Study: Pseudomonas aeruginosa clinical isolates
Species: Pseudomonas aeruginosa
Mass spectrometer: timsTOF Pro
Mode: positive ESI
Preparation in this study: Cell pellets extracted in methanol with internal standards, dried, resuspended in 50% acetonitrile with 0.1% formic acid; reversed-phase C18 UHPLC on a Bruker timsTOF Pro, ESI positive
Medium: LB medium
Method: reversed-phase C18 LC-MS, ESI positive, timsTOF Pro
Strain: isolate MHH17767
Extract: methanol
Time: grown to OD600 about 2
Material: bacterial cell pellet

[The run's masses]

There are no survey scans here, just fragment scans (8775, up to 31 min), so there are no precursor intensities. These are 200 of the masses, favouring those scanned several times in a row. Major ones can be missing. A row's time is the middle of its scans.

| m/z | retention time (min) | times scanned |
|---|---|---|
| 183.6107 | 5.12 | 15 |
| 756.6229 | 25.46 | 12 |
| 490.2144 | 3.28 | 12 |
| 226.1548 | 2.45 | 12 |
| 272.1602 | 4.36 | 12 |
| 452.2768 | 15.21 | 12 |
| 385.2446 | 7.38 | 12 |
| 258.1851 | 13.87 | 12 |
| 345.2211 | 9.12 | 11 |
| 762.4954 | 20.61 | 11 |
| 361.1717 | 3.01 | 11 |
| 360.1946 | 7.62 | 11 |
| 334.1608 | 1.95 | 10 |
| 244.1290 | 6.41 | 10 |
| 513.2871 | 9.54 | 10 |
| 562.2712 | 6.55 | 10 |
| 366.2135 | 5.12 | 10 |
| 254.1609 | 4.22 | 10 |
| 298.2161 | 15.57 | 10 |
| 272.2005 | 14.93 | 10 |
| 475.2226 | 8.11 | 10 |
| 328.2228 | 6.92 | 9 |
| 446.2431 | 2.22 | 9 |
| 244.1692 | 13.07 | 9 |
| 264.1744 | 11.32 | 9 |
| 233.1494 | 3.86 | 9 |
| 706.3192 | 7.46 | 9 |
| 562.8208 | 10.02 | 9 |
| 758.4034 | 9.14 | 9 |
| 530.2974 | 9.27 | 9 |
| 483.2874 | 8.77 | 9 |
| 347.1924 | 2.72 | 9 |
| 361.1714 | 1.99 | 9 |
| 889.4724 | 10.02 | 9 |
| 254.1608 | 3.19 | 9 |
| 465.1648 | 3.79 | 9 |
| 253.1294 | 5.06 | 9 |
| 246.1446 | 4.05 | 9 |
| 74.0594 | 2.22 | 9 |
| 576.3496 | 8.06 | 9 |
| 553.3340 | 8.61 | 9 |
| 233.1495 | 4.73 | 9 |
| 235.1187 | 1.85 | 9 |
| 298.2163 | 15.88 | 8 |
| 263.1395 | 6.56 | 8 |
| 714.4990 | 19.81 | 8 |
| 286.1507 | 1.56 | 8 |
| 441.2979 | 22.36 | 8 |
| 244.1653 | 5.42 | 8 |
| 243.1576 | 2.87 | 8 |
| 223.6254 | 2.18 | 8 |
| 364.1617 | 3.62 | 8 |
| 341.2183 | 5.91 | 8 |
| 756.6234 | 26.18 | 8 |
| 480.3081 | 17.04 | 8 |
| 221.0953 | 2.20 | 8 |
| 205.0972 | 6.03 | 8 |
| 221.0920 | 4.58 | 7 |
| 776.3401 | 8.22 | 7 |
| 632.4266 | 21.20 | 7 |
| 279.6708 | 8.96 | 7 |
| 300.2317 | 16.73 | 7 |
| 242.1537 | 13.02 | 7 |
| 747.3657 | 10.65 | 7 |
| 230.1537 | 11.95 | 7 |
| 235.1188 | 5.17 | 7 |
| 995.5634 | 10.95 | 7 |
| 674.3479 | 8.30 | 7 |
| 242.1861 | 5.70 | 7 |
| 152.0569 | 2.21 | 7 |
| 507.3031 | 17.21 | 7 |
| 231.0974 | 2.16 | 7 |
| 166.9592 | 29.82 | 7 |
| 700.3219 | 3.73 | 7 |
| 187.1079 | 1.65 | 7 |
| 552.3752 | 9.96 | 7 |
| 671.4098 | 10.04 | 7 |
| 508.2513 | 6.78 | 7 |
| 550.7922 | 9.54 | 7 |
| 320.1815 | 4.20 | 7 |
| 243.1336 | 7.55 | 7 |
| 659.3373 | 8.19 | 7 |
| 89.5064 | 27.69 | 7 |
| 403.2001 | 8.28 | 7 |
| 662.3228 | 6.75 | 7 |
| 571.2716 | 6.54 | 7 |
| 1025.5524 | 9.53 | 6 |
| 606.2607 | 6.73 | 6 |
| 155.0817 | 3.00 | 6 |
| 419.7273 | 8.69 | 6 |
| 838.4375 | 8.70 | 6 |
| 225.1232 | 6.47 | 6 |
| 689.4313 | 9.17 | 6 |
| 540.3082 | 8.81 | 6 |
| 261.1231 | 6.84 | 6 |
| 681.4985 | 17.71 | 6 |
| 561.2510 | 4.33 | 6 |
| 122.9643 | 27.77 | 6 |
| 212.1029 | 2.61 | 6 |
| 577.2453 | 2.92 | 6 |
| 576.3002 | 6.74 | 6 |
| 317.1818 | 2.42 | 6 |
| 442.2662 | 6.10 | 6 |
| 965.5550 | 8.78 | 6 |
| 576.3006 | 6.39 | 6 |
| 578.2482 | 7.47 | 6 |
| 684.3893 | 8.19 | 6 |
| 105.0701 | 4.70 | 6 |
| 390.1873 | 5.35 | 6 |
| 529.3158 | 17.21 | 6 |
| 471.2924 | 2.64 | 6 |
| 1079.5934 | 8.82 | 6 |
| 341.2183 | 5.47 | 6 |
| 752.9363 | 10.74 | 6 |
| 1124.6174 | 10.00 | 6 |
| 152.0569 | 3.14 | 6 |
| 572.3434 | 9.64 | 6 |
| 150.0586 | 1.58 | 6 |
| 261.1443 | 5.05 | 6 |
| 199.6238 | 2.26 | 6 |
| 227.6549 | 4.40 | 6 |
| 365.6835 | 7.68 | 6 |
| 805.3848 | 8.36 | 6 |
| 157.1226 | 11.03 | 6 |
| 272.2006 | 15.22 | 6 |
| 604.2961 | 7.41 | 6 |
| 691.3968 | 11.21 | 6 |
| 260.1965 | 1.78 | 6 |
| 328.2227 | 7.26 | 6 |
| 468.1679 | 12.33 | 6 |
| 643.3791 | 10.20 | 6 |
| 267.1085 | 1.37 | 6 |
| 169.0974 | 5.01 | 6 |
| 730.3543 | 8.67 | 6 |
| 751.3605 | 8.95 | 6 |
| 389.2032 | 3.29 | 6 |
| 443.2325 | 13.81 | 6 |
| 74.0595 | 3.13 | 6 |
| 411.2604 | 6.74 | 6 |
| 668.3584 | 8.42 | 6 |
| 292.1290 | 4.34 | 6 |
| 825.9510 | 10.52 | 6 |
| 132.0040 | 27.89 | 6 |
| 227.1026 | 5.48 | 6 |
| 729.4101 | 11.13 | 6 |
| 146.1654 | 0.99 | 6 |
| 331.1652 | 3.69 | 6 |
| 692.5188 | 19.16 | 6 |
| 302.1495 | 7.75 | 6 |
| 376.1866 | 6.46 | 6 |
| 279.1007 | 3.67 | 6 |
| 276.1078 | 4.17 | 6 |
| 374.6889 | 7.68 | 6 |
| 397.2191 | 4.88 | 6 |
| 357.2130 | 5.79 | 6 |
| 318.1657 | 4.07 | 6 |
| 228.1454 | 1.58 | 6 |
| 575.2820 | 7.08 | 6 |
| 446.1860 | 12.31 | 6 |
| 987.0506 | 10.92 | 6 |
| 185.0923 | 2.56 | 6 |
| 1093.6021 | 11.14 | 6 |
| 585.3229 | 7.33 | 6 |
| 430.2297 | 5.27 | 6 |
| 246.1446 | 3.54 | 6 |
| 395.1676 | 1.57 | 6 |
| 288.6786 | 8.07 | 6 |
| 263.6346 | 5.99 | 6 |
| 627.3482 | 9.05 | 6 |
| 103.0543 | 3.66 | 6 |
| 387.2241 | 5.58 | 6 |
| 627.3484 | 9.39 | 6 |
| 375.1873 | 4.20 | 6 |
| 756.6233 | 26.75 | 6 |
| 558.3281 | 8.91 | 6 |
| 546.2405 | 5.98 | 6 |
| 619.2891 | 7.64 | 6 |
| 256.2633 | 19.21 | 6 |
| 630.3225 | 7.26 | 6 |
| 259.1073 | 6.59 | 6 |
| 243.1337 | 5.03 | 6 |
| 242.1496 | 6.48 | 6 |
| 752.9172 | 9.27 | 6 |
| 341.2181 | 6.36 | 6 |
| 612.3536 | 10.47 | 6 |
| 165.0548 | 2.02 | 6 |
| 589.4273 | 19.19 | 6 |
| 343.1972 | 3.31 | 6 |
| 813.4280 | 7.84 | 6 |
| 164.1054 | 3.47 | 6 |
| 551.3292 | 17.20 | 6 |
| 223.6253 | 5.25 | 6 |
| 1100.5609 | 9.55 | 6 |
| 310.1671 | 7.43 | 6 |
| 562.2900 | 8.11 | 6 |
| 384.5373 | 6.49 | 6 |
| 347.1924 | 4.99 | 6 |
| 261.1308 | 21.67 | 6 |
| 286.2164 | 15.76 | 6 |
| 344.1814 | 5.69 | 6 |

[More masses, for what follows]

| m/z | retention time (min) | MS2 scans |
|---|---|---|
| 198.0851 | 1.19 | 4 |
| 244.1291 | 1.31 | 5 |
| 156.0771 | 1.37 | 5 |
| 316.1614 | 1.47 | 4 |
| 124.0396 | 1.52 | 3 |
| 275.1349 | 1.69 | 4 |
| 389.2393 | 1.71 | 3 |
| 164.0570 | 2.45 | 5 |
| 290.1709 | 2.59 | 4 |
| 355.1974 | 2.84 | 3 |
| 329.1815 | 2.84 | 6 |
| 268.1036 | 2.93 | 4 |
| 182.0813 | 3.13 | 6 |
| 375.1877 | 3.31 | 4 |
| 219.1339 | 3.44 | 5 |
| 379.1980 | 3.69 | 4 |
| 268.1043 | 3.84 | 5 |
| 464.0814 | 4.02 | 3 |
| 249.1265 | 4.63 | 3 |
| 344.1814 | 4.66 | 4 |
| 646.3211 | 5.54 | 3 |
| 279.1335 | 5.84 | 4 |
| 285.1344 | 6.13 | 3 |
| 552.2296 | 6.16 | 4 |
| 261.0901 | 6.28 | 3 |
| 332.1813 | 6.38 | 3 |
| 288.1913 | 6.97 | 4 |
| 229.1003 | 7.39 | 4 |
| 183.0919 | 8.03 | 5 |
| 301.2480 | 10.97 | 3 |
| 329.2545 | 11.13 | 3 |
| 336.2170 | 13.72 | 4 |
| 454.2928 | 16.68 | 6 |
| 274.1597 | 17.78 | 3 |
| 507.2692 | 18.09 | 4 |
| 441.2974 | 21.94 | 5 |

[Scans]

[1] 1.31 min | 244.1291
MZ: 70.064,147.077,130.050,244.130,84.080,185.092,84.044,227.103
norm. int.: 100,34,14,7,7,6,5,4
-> Likely Pro-Gln, NC(=O)CCC(NC(=O)C1CCCN1)C(=O)O or a close isomer (C10H17N3O4, [M+H]+). Estimated probability 0.83. Likely class: Carboxylic acids and derivatives.
Assigned peaks: m/z 70.064 C4H8N+; m/z 84.044 C4H6NO+; m/z 84.080 C5H10N+; m/z 130.050 C5H8NO3+; m/z 147.077 C5H11N2O3+ loss of C5H7NO; m/z 185.092 C8H13N2O3+ loss of C2H5NO; m/z 227.103 C10H15N2O4+ loss of NH3; m/z 244.130 C10H18N3O4+ (precursor)

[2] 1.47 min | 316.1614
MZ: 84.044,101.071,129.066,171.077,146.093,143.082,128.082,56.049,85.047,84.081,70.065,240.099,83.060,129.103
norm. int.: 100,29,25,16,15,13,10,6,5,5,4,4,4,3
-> Likely N2-Acetyl-glutaminyl-glutamamide, CC(=O)NC(CCC(N)=O)C(=O)NC(CCC(N)=O)C(N)=O or a close isomer (C12H21N5O5, [M+H]+). Estimated probability 0.77. Likely class: Carboxylic acids and derivatives.
Assigned peaks: m/z 56.049 C3H6N+; m/z 70.065 C4H8N+; m/z 84.044 C4H6NO+; m/z 84.081 C5H10N+; m/z 101.071 C4H9N2O+; m/z 128.082 C5H10N3O+; m/z 129.066 C5H9N2O2+; m/z 143.082 C6H11N2O2+; m/z 146.093 C5H12N3O2+; m/z 171.077 C7H11N2O3+; m/z 240.099 C10H14N3O4+ loss of C2H8N2O

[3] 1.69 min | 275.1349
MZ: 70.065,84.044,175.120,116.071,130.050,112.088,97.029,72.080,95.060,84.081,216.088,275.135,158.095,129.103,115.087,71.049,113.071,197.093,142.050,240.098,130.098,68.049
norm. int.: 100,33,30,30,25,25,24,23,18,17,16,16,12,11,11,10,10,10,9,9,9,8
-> Tentatively 5-carbamimidamido-2-(3-carboxypropanoylamino)pentanoic acid, NC(N)=NCCCC(NC(=O)CCC(=O)O)C(=O)O or a related isomer (C10H18N4O5, [M+H]+). Estimated probability 0.55. Likely class: Carboxylic acids and derivatives.
Assigned peaks: m/z 68.049 C4H6N+; m/z 70.065 C4H8N+; m/z 71.049 C4H7O+; m/z 72.080 C4H10N+; m/z 84.044 C4H6NO+; m/z 84.081 C5H10N+; m/z 95.060 C5H7N2+; m/z 97.029 C5H5O2+; m/z 112.088 C5H10N3+; m/z 113.071 C5H9N2O+; m/z 115.087 C5H11N2O+; m/z 116.071 C5H10NO2+; m/z 129.103 C6H13N2O+; m/z 130.050 C5H8NO3+; m/z 130.098 C5H12N3O+; m/z 142.050 C6H8NO3+; m/z 175.120 C6H15N4O2+; m/z 197.093 C9H13N2O3+ loss of CH6N2O2; m/z 216.088 C9H14NO5+ loss of CH5N3; m/z 240.098 C10H14N3O4+ loss of H2O + NH3; m/z 275.135 C10H19N4O5+ (precursor)

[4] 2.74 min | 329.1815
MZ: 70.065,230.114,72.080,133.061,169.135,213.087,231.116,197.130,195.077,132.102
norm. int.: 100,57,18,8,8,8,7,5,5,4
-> Tentatively Val-Pro-Asn, CC(C)C(N)C(=O)N1CCCC1C(=O)NC(CC(N)=O)C(=O)O or a related isomer (C14H24N4O5, [M+H]+). Estimated probability 0.51.
Assigned peaks: m/z 70.065 C4H8N+; m/z 133.061 C4H9N2O3+; m/z 195.077 C9H11N2O3+; m/z 213.087 C9H13N2O4+; m/z 230.114 C9H16N3O4+ loss of C5H9NO

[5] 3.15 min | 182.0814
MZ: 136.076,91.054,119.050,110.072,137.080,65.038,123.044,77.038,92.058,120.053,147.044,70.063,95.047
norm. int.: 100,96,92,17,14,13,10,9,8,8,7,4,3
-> Formula C9H11NO3, ion [M+H]+. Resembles Tyrosine (NC(Cc1ccc(O)cc1)C(=O)O) but not peak for peak; possibly an isomer. Alternative with the same formula: 3-Hydroxyphenylalanine (NC(Cc1cccc(O)c1)C(=O)O). Belongs to Organic acids and derivatives / Carboxylic acids and derivatives.
Assigned peaks: m/z 65.038 C5H5+; m/z 77.038 C6H5+; m/z 91.054 C7H7+ loss of C2H5NO3; m/z 119.050 C8H7O+ loss of CH5NO2; m/z 123.044 C7H7O2+ loss of C2H5NO; m/z 136.076 C8H10NO+ loss of CH2O2; m/z 147.044 C9H7O2+ loss of H2O + NH3

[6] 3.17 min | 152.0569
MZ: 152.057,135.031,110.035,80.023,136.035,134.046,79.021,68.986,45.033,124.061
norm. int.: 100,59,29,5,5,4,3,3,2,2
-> Tentative: guanine (C5H5N5O, [M+H]+), Nc1nc(=O)c2[nH]cnc2[nH]1, or a close isomer. (Organoheterocyclic compounds / Imidazopyrimidines).
Assigned peaks: m/z 110.035 C4H4N3O+ loss of CH2N2; m/z 134.046 C5H4N5+ loss of H2O; m/z 135.031 C5H3N4O+ loss of NH3; m/z 152.057 C5H6N5O+ (precursor)

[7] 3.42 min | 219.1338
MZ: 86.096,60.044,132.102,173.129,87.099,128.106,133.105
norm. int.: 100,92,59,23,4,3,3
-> [M+H]+ of Serylleucine (C9H18N2O4); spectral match. CC(C)CC(NC(=O)C(N)CO)C(=O)O No standard was run, so an isomer is possible. Class: Organic acids and derivatives > Carboxylic acids and derivatives.
Assigned peaks: m/z 60.044 C2H6NO+; m/z 86.096 C5H12N+; m/z 128.106 C7H14NO+ loss of C2H5NO3; m/z 132.102 C6H14NO2+ loss of C3H5NO2; m/z 173.129 C8H17N2O2+ loss of CH2O2

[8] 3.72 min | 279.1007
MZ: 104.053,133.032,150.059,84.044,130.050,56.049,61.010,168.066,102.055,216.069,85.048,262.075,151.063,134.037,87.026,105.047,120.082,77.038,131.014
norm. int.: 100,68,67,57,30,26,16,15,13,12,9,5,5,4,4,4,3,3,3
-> C10H18N2O5S, seen as [M+H]+. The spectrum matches gamma-Glutamylmethionine, CSCCC(N=C(O)CCC(N)C(=O)O)C(=O)O (MSI level 2). Belongs to Organic acids and derivatives > Carboxylic acids and derivatives.
Assigned peaks: m/z 56.049 C3H6N+; m/z 61.010 C2H5S+; m/z 84.044 C4H6NO+; m/z 87.026 C4H7S+; m/z 102.055 C4H8NO2+; m/z 104.053 C4H10NS+; m/z 130.050 C5H8NO3+; m/z 133.032 C5H9O2S+; m/z 150.059 C5H12NO2S+; m/z 168.066 C8H10NO3+; m/z 216.069 C9H14NO3S+ loss of CH5NO2; m/z 262.075 C10H16NO5S+ loss of NH3

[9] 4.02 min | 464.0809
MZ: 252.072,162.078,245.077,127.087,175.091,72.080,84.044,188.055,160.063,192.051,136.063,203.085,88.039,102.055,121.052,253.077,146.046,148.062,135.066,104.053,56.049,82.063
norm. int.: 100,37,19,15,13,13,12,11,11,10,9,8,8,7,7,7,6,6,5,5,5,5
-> [M+H]+ of C14H18N5O11P, probably N(6)-(1,2-dicarboxyethyl)-AMP, O=C(O)CC(Nc1ncnc2c1ncn2C1OC(COP(=O)(O)O)C(O)C1O)C(=O)O. Estimated probability 0.87. Likely class: Purine nucleotides.
Assigned peaks: m/z 56.049 C3H6N+; m/z 84.044 C4H6NO+; m/z 88.039 C3H6NO2+; m/z 102.055 C4H8NO2+; m/z 127.087 C6H11N2O+; m/z 146.046 C6H4N5+; m/z 148.062 C6H6N5+; m/z 162.078 C7H8N5+; m/z 245.077 C9H13N2O6+
Possible structures for C14H18N5O11P [M+H]+ (probability): N(6)-(1,2-dicarboxyethyl)-AMP, O=C(O)CC(Nc1ncnc2c1ncn2C1OC(COP(=O)(O)O)C(O)C1O)C(=O)O (0.87); not listed (0.13)

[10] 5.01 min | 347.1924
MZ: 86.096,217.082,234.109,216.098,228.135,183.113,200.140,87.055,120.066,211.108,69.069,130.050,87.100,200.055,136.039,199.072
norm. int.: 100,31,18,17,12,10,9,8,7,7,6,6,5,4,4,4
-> Tentatively Ile-Asn-Thr, CCC(C)C(N)C(=O)NC(CC(N)=O)C(=O)NC(C(=O)O)C(C)O or a related isomer (C14H26N4O6, [M+H]+). Estimated probability 0.52. Likely class: Polypeptides.
Assigned peaks: m/z 69.069 C5H9+; m/z 86.096 C5H12N+; m/z 87.055 C3H7N2O+; m/z 120.066 C4H10NO3+; m/z 130.050 C5H8NO3+; m/z 183.113 C9H15N2O2+; m/z 200.055 C8H10NO5+; m/z 200.140 C9H18N3O2+; m/z 211.108 C10H15N2O3+; m/z 216.098 C8H14N3O4+; m/z 217.082 C8H13N2O5+; m/z 228.135 C10H18N3O3+; m/z 234.109 C8H16N3O5+
Possible structures for C14H26N4O6 [M+H]+ (probability): Ile-Asn-Thr, CCC(C)C(N)C(=O)NC(CC(N)=O)C(=O)NC(C(=O)O)C(C)O (0.42); Leu-Asn-Thr, CC(C)CC(N)C(=O)NC(CC(N)=O)C(=O)NC(C(=O)O)C(C)O (0.07); not listed (0.51)

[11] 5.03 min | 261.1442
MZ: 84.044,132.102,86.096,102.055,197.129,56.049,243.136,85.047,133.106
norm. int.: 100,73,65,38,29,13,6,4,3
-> Tentatively Glu-Leu, CC(C)CC(NC(=O)C(N)CCC(=O)O)C(=O)O or a related isomer (C11H20N2O5, [M+H]+). Estimated probability 0.52. Likely class: Carboxylic acids and derivatives.
Assigned peaks: m/z 56.049 C3H6N+; m/z 84.044 C4H6NO+; m/z 86.096 C5H12N+; m/z 102.055 C4H8NO2+; m/z 132.102 C6H14NO2+; m/z 197.129 C10H17N2O2+ loss of CH2O2 + H2O
Possible structures for C11H20N2O5 [M+H]+ (probability): Glu-Leu, CC(C)CC(NC(=O)C(N)CCC(=O)O)C(=O)O (0.49); glutamylisoleucine, CCC(C)C(NC(=O)C(N)CCC(=O)O)C(=O)O (0.04); not listed (0.47)

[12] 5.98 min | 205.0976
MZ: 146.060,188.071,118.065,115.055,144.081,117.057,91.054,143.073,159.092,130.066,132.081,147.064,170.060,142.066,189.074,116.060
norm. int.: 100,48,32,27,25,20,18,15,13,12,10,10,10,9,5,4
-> C11H12N2O2, seen as [M+H]+. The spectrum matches Tryptophan, NC(Cc1c[nH]c2ccccc12)C(=O)O (MSI level 2). A positional isomer or stereoisomer could give the same spectrum. (Indoles and derivatives).
Assigned peaks: m/z 91.054 C7H7+; m/z 115.055 C9H7+ loss of C2H6N2O2; m/z 117.057 C8H7N+•; m/z 118.065 C8H8N+ loss of C3H5NO2; m/z 130.066 C9H8N+ indolylmethyl (quinolinium); m/z 132.081 C9H10N+ loss of C2H3NO2; m/z 142.066 C10H8N+ loss of CH5NO2; m/z 143.073 C10H9N+•; m/z 144.081 C10H10N+ loss of CH3NO2; m/z 146.060 C9H8NO+ loss of C2H5NO; m/z 159.092 C10H11N2+ tryptophan immonium; m/z 170.060 C11H8NO+ loss of H2O + NH3; m/z 188.071 C11H10NO2+ loss of NH3

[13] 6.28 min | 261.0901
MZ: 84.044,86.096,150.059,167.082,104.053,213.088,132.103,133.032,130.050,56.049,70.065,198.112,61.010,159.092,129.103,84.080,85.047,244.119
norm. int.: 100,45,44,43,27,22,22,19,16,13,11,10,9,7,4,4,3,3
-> Tentative: PyroGlu-Met (C10H16N2O4S, [M+H]+), CSCCC(NC(=O)C1CCC(=O)N1)C(=O)O, or a close isomer. Class: Organic acids and derivatives > Carboxylic acids and derivatives.
Assigned peaks: m/z 84.044 C4H6NO+; m/z 84.080 C5H10N+; m/z 86.096 C5H12N+; m/z 104.053 C4H10NS+; m/z 129.103 C6H13N2O+; m/z 130.050 C5H8NO3+; m/z 132.103 C6H14NO2+; m/z 133.032 C5H9O2S+; m/z 150.059 C5H12NO2S+; m/z 167.082 C8H11N2O2+ loss of C2H6O2S; m/z 198.112 C10H16NO3+ loss of HNOS; m/z 213.088 C9H13N2O4+ loss of CH4S

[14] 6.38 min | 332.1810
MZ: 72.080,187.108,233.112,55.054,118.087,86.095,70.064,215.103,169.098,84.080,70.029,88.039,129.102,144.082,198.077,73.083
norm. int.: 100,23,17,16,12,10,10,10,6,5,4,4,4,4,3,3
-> Tentatively Val-Asp-Val, CC(C)C(N)C(=O)NC(CC(=O)O)C(=O)NC(C(=O)O)C(C)C or a related isomer (C14H25N3O6, [M+H]+). Estimated probability 0.62.
Assigned peaks: m/z 55.054 C4H7+; m/z 70.029 C3H4NO+; m/z 70.064 C4H8N+; m/z 72.080 C4H10N+; m/z 118.087 C5H12NO2+; m/z 169.098 C8H13N2O2+; m/z 187.108 C8H15N2O3+; m/z 215.103 C9H15N2O4+; m/z 233.112 C9H17N2O5+ loss of C5H9NO

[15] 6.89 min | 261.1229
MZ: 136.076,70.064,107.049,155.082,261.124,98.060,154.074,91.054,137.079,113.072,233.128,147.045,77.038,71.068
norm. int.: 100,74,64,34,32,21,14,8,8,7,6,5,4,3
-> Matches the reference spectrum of cyclo(tyrosyl-prolyl). Formula C14H16N2O3, ion [M+H]+, structure O=C1C(Cc2ccc(O)cc2)N=C(O)C2CCCN12. Class: Carboxylic acids and derivatives.
Assigned peaks: m/z 70.064 C4H8N+ pyrrolinium (proline/pyrrolidine immonium); m/z 98.060 C5H8NO+; m/z 107.049 C7H7O+ hydroxybenzyl; m/z 113.072 C5H9N2O+; m/z 136.076 C8H10NO+ tyrosine immonium; m/z 147.045 C9H7O2+; m/z 154.074 C7H10N2O2+•; m/z 155.082 C7H11N2O2+; m/z 233.128 C13H17N2O2+ loss of CO; m/z 261.124 C14H17N2O3+ (precursor)

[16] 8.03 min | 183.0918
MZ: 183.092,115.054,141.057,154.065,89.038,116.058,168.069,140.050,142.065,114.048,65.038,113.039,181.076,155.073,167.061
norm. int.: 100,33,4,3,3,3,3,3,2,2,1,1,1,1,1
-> C12H10N2, seen as [M+H]+. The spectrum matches Harman, Cc1nccc2c1[nH]c1ccccc12 (MSI level 2). (Alkaloids and derivatives / Harmala alkaloids).
Assigned peaks: m/z 89.038 C7H5+ loss of C5H6N2; m/z 115.054 C9H7+ loss of C3H4N2; m/z 140.050 C10H6N+ loss of C2H5N; m/z 141.057 C10H7N+•; m/z 142.065 C10H8N+ loss of C2H3N; m/z 154.065 C11H8N+ loss of CH3N; m/z 167.061 C11H7N2+ loss of CH4; m/z 183.092 C12H11N2+ (precursor)

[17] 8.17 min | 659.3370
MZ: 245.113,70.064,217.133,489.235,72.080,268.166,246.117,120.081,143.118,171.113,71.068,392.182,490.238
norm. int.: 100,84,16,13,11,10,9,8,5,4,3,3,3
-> Likely CC(NC(=O)C(N)C(C)C)C(=O)N1CCCC1C(=O)NC(Cc1ccccc1)C(=O)N1CCCC1C(=O)NC(CCC(=O)O)C(=O)O or a close isomer (C32H46N6O9, [M+H]+). Estimated probability 0.73. Likely class: Carboxylic acids and derivatives.
Assigned peaks: m/z 70.064 C4H8N+; m/z 72.080 C4H10N+; m/z 120.081 C8H10N+; m/z 143.118 C7H15N2O+; m/z 171.113 C8H15N2O2+; m/z 217.133 C13H17N2O+; m/z 245.113 C10H17N2O5+; m/z 268.166 C13H22N3O3+; m/z 489.235 C24H33N4O7+

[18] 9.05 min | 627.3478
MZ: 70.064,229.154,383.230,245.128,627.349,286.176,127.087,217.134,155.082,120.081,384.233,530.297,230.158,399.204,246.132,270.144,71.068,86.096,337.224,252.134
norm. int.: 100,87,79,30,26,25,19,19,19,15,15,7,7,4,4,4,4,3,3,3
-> Likely Isoleucine, L-prolyl-phenylalanyl-prolylglycyl-prolyl-, CCC(C)C(NC(=O)C1CCCN1C(=O)CNC(=O)C1CCCN1C(=O)C(Cc1ccccc1)NC(=O)C1CCCN1)C(=O)O or a close isomer (C32H46N6O7, [M+H]+). Estimated probability 0.74. Likely class: Polypeptides.
Assigned peaks: m/z 70.064 C4H8N+; m/z 120.081 C8H10N+; m/z 127.087 C6H11N2O+; m/z 155.082 C7H11N2O2+; m/z 217.134 C13H17N2O+; m/z 229.154 C11H21N2O3+; m/z 245.128 C14H17N2O2+; m/z 286.176 C13H24N3O4+; m/z 383.230 C18H31N4O5+; m/z 399.204 C21H27N4O4+; m/z 530.297 C27H40N5O6+ loss of C5H7NO; m/z 627.349 C32H47N6O7+ (precursor)

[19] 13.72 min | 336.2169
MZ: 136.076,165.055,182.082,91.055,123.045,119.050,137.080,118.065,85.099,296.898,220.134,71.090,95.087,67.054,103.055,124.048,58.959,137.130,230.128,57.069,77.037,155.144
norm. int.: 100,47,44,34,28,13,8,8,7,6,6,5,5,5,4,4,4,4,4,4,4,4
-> C19H29NO4, [M+H]+: C10:0 N-Acyl Tyrosine or an isomer (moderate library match). CCCCCCCCCC(=O)NC(Cc1ccc(O)cc1)C(=O)O. (Carboxylic acids and derivatives).
Assigned peaks: m/z 67.054 C5H7+; m/z 91.055 C7H7+; m/z 119.050 C8H7O+; m/z 123.045 C7H7O2+; m/z 136.076 C8H10NO+; m/z 155.144 C10H19O+; m/z 165.055 C9H9O3+; m/z 182.082 C9H12NO3+

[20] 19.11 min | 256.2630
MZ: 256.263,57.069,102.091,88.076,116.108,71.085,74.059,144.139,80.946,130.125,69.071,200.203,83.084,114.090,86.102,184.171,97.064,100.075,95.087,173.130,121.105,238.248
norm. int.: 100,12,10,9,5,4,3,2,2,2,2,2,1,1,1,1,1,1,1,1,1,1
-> Likely Palmitamide, CCCCCCCCCCCCCCCC(N)=O or a close isomer (C16H33NO, [M+H]+). Estimated probability 0.84. Likely class: Fatty Acyls.
Assigned peaks: m/z 57.069 C4H9+; m/z 69.071 C5H9+; m/z 71.085 C5H11+; m/z 74.059 C3H8NO+; m/z 88.076 C4H10NO+; m/z 97.064 C6H9O+; m/z 100.075 C5H10NO+; m/z 102.091 C5H12NO+; m/z 144.139 C8H18NO+; m/z 184.171 C11H22NO+ loss of C5H12; m/z 256.263 C16H34NO+ (precursor)

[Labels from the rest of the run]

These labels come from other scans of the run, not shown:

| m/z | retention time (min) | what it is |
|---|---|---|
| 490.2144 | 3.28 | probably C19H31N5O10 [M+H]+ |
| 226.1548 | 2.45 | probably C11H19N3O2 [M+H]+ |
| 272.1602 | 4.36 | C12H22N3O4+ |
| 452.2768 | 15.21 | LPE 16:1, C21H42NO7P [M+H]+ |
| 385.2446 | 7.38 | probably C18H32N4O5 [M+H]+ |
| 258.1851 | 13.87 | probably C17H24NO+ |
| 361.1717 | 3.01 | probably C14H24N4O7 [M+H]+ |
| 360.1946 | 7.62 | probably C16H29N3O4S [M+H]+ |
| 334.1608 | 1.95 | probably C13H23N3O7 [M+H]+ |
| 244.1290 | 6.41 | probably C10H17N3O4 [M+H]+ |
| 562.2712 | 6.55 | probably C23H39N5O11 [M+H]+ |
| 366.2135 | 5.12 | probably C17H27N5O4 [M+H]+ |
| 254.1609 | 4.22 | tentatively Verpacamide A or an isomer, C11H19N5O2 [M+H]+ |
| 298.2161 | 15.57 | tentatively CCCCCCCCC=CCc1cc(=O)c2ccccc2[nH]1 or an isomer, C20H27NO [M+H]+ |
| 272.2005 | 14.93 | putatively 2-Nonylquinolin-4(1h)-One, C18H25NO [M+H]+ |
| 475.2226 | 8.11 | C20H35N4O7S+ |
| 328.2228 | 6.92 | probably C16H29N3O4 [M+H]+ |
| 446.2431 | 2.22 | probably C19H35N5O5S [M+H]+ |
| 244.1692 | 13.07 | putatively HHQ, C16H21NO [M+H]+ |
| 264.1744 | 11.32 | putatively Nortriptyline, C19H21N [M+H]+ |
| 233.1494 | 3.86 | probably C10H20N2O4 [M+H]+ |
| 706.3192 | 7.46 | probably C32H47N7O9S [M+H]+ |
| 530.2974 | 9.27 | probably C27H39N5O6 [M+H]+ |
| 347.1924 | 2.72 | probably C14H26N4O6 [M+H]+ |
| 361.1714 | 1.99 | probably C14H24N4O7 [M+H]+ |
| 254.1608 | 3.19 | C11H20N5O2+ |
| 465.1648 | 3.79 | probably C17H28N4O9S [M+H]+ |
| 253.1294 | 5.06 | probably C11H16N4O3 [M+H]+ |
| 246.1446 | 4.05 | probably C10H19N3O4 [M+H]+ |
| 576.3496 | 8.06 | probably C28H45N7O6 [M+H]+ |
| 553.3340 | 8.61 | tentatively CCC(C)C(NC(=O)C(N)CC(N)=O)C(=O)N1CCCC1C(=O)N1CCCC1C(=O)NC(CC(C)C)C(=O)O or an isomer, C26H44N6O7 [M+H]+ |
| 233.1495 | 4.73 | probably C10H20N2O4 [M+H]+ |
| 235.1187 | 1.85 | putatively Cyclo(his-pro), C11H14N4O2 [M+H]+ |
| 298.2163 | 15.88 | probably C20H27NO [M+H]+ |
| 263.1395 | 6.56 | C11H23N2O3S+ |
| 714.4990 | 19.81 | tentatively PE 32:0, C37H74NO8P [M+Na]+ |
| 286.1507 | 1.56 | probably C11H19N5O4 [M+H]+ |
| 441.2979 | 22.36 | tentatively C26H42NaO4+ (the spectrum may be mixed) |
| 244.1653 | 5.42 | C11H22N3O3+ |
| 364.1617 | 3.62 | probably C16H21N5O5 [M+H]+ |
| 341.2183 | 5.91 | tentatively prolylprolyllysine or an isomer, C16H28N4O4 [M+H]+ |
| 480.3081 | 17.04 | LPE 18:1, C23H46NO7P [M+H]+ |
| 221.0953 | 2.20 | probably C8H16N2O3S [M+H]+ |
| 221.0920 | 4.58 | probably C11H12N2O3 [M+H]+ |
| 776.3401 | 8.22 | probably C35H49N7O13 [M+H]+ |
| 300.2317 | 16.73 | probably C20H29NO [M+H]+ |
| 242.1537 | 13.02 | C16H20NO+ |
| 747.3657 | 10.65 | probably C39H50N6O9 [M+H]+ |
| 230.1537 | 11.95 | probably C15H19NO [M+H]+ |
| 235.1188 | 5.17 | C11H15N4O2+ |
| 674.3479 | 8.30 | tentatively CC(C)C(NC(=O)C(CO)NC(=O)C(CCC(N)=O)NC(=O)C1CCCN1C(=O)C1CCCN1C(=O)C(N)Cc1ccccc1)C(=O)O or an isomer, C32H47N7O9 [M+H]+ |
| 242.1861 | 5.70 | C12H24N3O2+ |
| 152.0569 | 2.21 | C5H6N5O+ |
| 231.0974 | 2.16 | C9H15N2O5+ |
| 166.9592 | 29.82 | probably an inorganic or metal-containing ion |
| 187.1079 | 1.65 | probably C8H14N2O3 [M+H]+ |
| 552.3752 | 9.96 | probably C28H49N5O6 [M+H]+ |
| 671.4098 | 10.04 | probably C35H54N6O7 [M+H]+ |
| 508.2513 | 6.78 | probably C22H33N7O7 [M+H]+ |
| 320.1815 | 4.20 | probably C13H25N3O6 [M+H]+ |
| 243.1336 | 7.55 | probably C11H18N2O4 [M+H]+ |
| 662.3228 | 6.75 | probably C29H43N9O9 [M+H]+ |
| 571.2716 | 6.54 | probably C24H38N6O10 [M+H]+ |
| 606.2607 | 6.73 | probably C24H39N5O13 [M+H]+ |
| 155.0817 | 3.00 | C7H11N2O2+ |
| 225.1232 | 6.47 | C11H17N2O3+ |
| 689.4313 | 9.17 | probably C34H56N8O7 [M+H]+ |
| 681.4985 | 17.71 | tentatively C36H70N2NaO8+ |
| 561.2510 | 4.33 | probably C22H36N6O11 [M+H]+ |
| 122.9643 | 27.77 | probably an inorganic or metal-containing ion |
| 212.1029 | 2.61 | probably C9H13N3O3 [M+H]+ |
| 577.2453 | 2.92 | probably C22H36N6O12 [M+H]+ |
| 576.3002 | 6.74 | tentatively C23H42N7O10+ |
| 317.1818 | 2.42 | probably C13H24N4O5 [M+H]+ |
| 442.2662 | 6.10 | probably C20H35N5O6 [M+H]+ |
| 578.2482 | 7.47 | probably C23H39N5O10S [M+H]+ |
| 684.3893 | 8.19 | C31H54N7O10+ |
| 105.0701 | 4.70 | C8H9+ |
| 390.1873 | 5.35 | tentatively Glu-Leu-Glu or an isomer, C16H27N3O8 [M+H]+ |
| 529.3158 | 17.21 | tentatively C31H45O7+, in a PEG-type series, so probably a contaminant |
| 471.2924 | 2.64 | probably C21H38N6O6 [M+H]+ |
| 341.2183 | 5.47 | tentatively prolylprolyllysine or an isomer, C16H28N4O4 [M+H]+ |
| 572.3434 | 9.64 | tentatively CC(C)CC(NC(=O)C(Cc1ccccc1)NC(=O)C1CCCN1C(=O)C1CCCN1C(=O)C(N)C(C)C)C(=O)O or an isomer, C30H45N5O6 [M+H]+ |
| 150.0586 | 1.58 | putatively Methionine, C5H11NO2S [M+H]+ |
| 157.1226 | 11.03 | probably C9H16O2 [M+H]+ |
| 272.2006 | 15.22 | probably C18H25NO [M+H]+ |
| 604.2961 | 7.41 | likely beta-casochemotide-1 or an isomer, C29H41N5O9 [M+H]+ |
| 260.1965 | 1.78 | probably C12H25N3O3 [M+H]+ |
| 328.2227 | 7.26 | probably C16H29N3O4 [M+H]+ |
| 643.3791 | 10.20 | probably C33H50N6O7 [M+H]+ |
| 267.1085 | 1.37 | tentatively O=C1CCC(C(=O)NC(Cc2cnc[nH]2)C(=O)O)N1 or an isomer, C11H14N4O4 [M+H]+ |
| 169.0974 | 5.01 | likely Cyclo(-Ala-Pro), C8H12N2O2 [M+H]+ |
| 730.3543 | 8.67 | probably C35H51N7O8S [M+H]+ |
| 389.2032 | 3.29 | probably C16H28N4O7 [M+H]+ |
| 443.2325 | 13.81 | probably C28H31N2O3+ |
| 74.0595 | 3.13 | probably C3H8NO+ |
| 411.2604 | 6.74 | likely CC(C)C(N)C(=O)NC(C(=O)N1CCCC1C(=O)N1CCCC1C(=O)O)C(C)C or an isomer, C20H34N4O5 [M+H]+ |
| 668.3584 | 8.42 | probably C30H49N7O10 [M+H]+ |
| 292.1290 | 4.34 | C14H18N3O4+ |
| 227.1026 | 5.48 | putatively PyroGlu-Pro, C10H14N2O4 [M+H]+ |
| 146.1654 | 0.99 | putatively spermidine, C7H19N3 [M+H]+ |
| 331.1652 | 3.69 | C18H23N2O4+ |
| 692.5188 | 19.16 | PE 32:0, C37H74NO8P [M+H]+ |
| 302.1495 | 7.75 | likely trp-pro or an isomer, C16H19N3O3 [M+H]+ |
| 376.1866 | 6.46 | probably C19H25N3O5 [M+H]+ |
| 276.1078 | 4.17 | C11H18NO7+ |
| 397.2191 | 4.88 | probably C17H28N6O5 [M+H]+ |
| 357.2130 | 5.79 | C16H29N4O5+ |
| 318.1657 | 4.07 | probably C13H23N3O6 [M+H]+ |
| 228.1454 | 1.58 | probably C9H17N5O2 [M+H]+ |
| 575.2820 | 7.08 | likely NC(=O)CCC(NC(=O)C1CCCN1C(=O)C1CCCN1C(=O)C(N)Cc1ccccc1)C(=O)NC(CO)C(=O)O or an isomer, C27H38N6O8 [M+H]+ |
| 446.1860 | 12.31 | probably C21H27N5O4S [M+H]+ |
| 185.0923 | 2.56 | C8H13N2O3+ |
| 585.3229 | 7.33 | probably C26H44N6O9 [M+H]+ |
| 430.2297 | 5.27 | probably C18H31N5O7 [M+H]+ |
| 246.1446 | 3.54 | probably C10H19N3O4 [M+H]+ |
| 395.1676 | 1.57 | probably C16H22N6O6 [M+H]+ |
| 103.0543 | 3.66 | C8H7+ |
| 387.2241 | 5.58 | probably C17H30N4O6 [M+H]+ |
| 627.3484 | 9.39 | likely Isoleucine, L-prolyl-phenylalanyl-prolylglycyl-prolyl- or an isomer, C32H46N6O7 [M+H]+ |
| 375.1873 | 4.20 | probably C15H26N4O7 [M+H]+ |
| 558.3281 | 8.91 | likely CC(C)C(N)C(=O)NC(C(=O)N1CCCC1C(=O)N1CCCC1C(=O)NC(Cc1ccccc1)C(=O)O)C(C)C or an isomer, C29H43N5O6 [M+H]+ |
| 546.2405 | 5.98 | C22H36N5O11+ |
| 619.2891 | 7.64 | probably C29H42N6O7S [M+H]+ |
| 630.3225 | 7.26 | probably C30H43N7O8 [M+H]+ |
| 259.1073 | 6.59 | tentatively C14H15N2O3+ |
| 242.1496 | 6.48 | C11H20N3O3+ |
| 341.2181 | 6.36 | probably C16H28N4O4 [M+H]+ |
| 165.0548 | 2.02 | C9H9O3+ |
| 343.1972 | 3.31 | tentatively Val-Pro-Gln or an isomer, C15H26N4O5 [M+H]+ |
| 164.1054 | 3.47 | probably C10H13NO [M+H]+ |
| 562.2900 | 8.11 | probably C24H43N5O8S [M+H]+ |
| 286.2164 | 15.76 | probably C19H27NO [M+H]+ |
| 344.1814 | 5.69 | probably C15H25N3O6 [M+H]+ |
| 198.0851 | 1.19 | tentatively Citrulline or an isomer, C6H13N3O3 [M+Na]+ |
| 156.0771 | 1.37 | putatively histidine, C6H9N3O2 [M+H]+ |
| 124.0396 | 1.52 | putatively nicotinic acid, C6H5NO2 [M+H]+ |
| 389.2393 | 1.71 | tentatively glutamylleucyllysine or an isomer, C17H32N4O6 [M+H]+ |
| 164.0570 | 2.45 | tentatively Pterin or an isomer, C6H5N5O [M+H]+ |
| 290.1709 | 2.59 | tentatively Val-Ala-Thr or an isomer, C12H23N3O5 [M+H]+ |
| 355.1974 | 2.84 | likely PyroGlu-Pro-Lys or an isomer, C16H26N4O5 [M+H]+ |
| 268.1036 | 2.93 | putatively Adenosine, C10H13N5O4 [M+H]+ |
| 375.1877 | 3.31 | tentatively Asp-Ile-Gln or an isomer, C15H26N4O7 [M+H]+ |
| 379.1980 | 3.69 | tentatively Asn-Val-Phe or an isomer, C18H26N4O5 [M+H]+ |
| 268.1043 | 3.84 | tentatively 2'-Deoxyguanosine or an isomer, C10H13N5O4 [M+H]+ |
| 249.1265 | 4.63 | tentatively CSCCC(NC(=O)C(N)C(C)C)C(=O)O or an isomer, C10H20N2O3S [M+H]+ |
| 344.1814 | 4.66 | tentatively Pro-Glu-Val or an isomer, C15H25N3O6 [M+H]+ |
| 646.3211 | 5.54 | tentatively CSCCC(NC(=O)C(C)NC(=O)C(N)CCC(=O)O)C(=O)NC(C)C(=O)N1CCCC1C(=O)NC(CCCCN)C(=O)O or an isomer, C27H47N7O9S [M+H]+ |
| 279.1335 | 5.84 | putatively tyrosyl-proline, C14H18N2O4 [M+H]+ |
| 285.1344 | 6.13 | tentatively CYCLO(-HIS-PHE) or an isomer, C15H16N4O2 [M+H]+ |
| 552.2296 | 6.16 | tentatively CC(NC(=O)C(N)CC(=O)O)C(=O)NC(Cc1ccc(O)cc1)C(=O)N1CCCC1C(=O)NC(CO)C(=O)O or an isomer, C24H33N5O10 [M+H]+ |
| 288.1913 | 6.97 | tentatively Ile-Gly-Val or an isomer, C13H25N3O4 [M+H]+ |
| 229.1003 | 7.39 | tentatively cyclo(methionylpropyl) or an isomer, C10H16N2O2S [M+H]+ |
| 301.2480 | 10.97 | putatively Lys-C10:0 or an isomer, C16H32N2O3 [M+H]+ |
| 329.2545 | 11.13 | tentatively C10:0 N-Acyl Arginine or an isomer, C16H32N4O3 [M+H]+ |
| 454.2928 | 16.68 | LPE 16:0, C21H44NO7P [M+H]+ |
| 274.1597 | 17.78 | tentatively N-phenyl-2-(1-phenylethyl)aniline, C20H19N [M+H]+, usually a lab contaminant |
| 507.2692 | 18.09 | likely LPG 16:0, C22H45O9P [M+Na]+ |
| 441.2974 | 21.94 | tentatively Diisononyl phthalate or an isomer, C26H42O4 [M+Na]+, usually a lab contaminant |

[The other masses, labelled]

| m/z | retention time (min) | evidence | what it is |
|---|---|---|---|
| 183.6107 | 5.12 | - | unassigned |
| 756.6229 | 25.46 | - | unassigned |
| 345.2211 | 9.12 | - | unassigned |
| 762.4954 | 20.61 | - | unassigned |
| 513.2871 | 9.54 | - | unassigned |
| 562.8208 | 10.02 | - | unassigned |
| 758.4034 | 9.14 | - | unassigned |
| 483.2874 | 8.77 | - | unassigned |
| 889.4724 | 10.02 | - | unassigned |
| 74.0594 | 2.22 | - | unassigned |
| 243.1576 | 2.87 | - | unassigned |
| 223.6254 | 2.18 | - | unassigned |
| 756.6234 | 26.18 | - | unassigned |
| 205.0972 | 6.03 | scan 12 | putatively Tryptophan, C11H12N2O2 [M+H]+ |
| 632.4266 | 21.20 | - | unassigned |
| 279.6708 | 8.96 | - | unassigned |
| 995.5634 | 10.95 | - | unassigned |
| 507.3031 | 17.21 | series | probably a PEG-type polymer or detergent, in a series with steps of C2H4O |
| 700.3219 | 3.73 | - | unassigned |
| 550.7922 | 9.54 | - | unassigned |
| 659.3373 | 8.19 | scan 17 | likely CC(NC(=O)C(N)C(C)C)C(=O)N1CCCC1C(=O)NC(Cc1ccccc1)C(=O)N1CCCC1C(=O)NC(CCC(=O)O)C(=O)O or an isomer, C32H46N6O9 [M+H]+ |
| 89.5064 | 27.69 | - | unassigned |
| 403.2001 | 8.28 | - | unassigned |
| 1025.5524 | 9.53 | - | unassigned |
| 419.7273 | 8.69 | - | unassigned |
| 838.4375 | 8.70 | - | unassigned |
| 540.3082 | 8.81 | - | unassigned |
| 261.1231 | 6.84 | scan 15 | putatively cyclo(tyrosyl-prolyl), C14H16N2O3 [M+H]+ |
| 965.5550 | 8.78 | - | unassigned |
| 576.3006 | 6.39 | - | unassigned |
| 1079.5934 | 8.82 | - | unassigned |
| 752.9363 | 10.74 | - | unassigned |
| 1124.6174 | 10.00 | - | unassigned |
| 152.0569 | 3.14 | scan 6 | tentatively guanine or an isomer, C5H5N5O [M+H]+ |
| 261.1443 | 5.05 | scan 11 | tentatively Glu-Leu or an isomer, C11H20N2O5 [M+H]+ |
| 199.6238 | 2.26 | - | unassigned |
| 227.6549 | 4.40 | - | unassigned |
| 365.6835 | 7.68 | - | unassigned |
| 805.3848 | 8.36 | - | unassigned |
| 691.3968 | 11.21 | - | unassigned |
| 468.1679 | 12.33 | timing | probably [M+Na]+ of the molecule that gives 446.1860 (C21H27N5O4S) |
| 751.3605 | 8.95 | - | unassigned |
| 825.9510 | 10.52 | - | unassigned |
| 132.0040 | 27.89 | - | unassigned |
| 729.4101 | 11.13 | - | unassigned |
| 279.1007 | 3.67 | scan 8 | putatively gamma-Glutamylmethionine, C10H18N2O5S [M+H]+ |
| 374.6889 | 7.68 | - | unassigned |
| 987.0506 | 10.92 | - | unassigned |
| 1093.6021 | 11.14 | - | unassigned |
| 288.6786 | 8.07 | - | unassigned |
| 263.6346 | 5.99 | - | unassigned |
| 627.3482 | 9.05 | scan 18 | likely Isoleucine, L-prolyl-phenylalanyl-prolylglycyl-prolyl- or an isomer, C32H46N6O7 [M+H]+ |
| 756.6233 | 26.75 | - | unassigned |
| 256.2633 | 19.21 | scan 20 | likely Palmitamide or an isomer, C16H33NO [M+H]+, usually a lab contaminant |
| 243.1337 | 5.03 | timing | probably [M+H-H2O]+ of the molecule that gives 261.1443 (tentatively Glu-Leu or an isomer) |
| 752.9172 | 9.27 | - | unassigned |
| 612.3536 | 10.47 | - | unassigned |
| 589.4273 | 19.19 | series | probably a PEG-type polymer or detergent, in a series with steps of C2H4O |
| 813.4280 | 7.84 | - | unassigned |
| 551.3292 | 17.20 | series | probably a PEG-type polymer or detergent, in a series with steps of C2H4O |
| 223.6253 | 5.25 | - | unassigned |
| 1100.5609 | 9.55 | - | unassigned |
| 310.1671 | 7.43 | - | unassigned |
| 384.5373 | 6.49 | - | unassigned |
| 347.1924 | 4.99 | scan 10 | tentatively Ile-Asn-Thr or an isomer, C14H26N4O6 [M+H]+ |
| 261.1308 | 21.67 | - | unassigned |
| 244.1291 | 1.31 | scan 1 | likely Pro-Gln or an isomer, C10H17N3O4 [M+H]+ |
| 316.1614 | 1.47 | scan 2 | likely N2-Acetyl-glutaminyl-glutamamide or an isomer, C12H21N5O5 [M+H]+ |
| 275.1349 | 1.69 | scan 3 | tentatively 5-carbamimidamido-2-(3-carboxypropanoylamino)pentanoic acid or an isomer, C10H18N4O5 [M+H]+ |
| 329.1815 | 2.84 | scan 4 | tentatively Val-Pro-Asn or an isomer, C14H24N4O5 [M+H]+ |
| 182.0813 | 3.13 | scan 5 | tentatively Tyrosine or an isomer, C9H11NO3 [M+H]+ |
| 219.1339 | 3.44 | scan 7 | putatively Serylleucine or an isomer, C9H18N2O4 [M+H]+ |
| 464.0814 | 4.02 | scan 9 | likely N(6)-(1,2-dicarboxyethyl)-AMP, C14H18N5O11P [M+H]+ |
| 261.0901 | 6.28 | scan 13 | tentatively PyroGlu-Met or an isomer, C10H16N2O4S [M+H]+ |
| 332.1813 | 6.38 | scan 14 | tentatively Val-Asp-Val or an isomer, C14H25N3O6 [M+H]+ |
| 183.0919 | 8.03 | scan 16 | putatively Harman, C12H10N2 [M+H]+ |
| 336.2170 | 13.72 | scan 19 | tentatively C10:0 N-Acyl Tyrosine or an isomer, C19H29NO4 [M+H]+ |

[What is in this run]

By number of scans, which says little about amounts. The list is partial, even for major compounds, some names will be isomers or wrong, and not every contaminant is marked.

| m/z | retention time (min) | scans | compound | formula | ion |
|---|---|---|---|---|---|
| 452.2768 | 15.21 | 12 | LPE 16:1 | C21H42NO7P | [M+H]+ |
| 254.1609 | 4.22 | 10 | tentatively Verpacamide A or an isomer | C11H19N5O2 | [M+H]+ |
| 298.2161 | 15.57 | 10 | tentatively CCCCCCCCC=CCc1cc(=O)c2ccccc2[nH]1 or an isomer | C20H27NO | [M+H]+ |
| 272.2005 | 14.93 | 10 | putatively 2-Nonylquinolin-4(1h)-One | C18H25NO | [M+H]+ |
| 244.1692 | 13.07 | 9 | putatively HHQ | C16H21NO | [M+H]+ |
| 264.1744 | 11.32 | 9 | putatively Nortriptyline | C19H21N | [M+H]+ |
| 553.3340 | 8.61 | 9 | tentatively CCC(C)C(NC(=O)C(N)CC(N)=O)C(=O)N1CCCC1C(=O)N1CCCC1C(=O)NC(CC(C)C)C(=O)O or an isomer | C26H44N6O7 | [M+H]+ |
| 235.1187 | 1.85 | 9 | putatively Cyclo(his-pro) | C11H14N4O2 | [M+H]+ |
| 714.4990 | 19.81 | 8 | tentatively PE 32:0 | C37H74NO8P | [M+Na]+ |
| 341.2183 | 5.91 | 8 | tentatively prolylprolyllysine or an isomer | C16H28N4O4 | [M+H]+ |
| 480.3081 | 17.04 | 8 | LPE 18:1 | C23H46NO7P | [M+H]+ |
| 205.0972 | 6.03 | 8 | putatively Tryptophan | C11H12N2O2 | [M+H]+ |
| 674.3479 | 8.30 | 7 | tentatively CC(C)C(NC(=O)C(CO)NC(=O)C(CCC(N)=O)NC(=O)C1CCCN1C(=O)C1CCCN1C(=O)C(N)Cc1ccccc1)C(=O)O or an isomer | C32H47N7O9 | [M+H]+ |
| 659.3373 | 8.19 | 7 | likely CC(NC(=O)C(N)C(C)C)C(=O)N1CCCC1C(=O)NC(Cc1ccccc1)C(=O)N1CCCC1C(=O)NC(CCC(=O)O)C(=O)O or an isomer | C32H46N6O9 | [M+H]+ |
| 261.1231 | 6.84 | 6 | putatively cyclo(tyrosyl-prolyl) | C14H16N2O3 | [M+H]+ |
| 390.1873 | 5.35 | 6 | tentatively Glu-Leu-Glu or an isomer | C16H27N3O8 | [M+H]+ |
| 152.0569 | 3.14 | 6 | tentatively guanine or an isomer | C5H5N5O | [M+H]+ |
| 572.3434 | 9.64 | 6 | tentatively CC(C)CC(NC(=O)C(Cc1ccccc1)NC(=O)C1CCCN1C(=O)C1CCCN1C(=O)C(N)C(C)C)C(=O)O or an isomer | C30H45N5O6 | [M+H]+ |
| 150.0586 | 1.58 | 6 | putatively Methionine | C5H11NO2S | [M+H]+ |
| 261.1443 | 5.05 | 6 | tentatively Glu-Leu or an isomer | C11H20N2O5 | [M+H]+ |
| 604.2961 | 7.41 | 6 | likely beta-casochemotide-1 or an isomer | C29H41N5O9 | [M+H]+ |
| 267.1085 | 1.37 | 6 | tentatively O=C1CCC(C(=O)NC(Cc2cnc[nH]2)C(=O)O)N1 or an isomer | C11H14N4O4 | [M+H]+ |
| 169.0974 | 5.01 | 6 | likely Cyclo(-Ala-Pro) | C8H12N2O2 | [M+H]+ |
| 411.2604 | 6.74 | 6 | likely CC(C)C(N)C(=O)NC(C(=O)N1CCCC1C(=O)N1CCCC1C(=O)O)C(C)C or an isomer | C20H34N4O5 | [M+H]+ |
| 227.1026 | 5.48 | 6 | putatively PyroGlu-Pro | C10H14N2O4 | [M+H]+ |
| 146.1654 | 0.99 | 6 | putatively spermidine | C7H19N3 | [M+H]+ |
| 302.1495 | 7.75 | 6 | likely trp-pro or an isomer | C16H19N3O3 | [M+H]+ |
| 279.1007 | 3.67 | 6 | putatively gamma-Glutamylmethionine | C10H18N2O5S | [M+H]+ |
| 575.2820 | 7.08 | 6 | likely NC(=O)CCC(NC(=O)C1CCCN1C(=O)C1CCCN1C(=O)C(N)Cc1ccccc1)C(=O)NC(CO)C(=O)O or an isomer | C27H38N6O8 | [M+H]+ |
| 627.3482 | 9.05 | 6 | likely Isoleucine, L-prolyl-phenylalanyl-prolylglycyl-prolyl- or an isomer | C32H46N6O7 | [M+H]+ |
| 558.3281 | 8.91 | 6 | likely CC(C)C(N)C(=O)NC(C(=O)N1CCCC1C(=O)N1CCCC1C(=O)NC(Cc1ccccc1)C(=O)O)C(C)C or an isomer | C29H43N5O6 | [M+H]+ |
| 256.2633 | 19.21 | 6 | likely Palmitamide or an isomer, usually a lab contaminant | C16H33NO | [M+H]+ |
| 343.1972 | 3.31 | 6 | tentatively Val-Pro-Gln or an isomer | C15H26N4O5 | [M+H]+ |
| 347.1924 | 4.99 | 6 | tentatively Ile-Asn-Thr or an isomer | C14H26N4O6 | [M+H]+ |
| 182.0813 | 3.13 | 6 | tentatively Tyrosine or an isomer | C9H11NO3 | [M+H]+ |
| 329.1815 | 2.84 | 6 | tentatively Val-Pro-Asn or an isomer | C14H24N4O5 | [M+H]+ |
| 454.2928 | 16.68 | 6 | LPE 16:0 | C21H44NO7P | [M+H]+ |
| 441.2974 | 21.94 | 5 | tentatively Diisononyl phthalate or an isomer, usually a lab contaminant | C26H42O4 | [M+Na]+ |
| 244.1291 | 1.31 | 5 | likely Pro-Gln or an isomer | C10H17N3O4 | [M+H]+ |
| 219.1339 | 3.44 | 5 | putatively Serylleucine or an isomer | C9H18N2O4 | [M+H]+ |
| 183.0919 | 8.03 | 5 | putatively Harman | C12H10N2 | [M+H]+ |
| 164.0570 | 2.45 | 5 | tentatively Pterin or an isomer | C6H5N5O | [M+H]+ |
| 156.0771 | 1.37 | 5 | putatively histidine | C6H9N3O2 | [M+H]+ |
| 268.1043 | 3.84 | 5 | tentatively 2'-Deoxyguanosine or an isomer | C10H13N5O4 | [M+H]+ |
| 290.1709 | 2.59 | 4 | tentatively Val-Ala-Thr or an isomer | C12H23N3O5 | [M+H]+ |
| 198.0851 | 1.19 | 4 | tentatively Citrulline or an isomer | C6H13N3O3 | [M+Na]+ |
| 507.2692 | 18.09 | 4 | likely LPG 16:0 | C22H45O9P | [M+Na]+ |
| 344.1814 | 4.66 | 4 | tentatively Pro-Glu-Val or an isomer | C15H25N3O6 | [M+H]+ |
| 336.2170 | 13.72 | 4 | tentatively C10:0 N-Acyl Tyrosine or an isomer | C19H29NO4 | [M+H]+ |
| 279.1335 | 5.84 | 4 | putatively tyrosyl-proline | C14H18N2O4 | [M+H]+ |
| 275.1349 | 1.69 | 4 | tentatively 5-carbamimidamido-2-(3-carboxypropanoylamino)pentanoic acid or an isomer | C10H18N4O5 | [M+H]+ |
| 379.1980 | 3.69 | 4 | tentatively Asn-Val-Phe or an isomer | C18H26N4O5 | [M+H]+ |
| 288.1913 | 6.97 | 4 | tentatively Ile-Gly-Val or an isomer | C13H25N3O4 | [M+H]+ |
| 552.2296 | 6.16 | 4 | tentatively CC(NC(=O)C(N)CC(=O)O)C(=O)NC(Cc1ccc(O)cc1)C(=O)N1CCCC1C(=O)NC(CO)C(=O)O or an isomer | C24H33N5O10 | [M+H]+ |
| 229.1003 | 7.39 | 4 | tentatively cyclo(methionylpropyl) or an isomer | C10H16N2O2S | [M+H]+ |
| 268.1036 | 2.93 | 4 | putatively Adenosine | C10H13N5O4 | [M+H]+ |
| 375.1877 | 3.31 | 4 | tentatively Asp-Ile-Gln or an isomer | C15H26N4O7 | [M+H]+ |
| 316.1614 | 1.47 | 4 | likely N2-Acetyl-glutaminyl-glutamamide or an isomer | C12H21N5O5 | [M+H]+ |
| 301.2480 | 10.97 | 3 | putatively Lys-C10:0 or an isomer | C16H32N2O3 | [M+H]+ |
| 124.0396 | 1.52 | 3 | putatively nicotinic acid | C6H5NO2 | [M+H]+ |
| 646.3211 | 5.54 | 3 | tentatively CSCCC(NC(=O)C(C)NC(=O)C(N)CCC(=O)O)C(=O)NC(C)C(=O)N1CCCC1C(=O)NC(CCCCN)C(=O)O or an isomer | C27H47N7O9S | [M+H]+ |
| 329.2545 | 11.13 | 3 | tentatively C10:0 N-Acyl Arginine or an isomer | C16H32N4O3 | [M+H]+ |
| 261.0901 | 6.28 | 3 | tentatively PyroGlu-Met or an isomer | C10H16N2O4S | [M+H]+ |
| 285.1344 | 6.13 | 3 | tentatively CYCLO(-HIS-PHE) or an isomer | C15H16N4O2 | [M+H]+ |
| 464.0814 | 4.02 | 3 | likely N(6)-(1,2-dicarboxyethyl)-AMP | C14H18N5O11P | [M+H]+ |
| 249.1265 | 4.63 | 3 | tentatively CSCCC(NC(=O)C(N)C(C)C)C(=O)O or an isomer | C10H20N2O3S | [M+H]+ |
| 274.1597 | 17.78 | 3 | tentatively N-phenyl-2-(1-phenylethyl)aniline, usually a lab contaminant | C20H19N | [M+H]+ |
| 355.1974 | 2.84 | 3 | likely PyroGlu-Pro-Lys or an isomer | C16H26N4O5 | [M+H]+ |
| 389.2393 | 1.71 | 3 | tentatively glutamylleucyllysine or an isomer | C17H32N4O6 | [M+H]+ |
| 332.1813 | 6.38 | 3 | tentatively Val-Asp-Val or an isomer | C14H25N3O6 | [M+H]+ |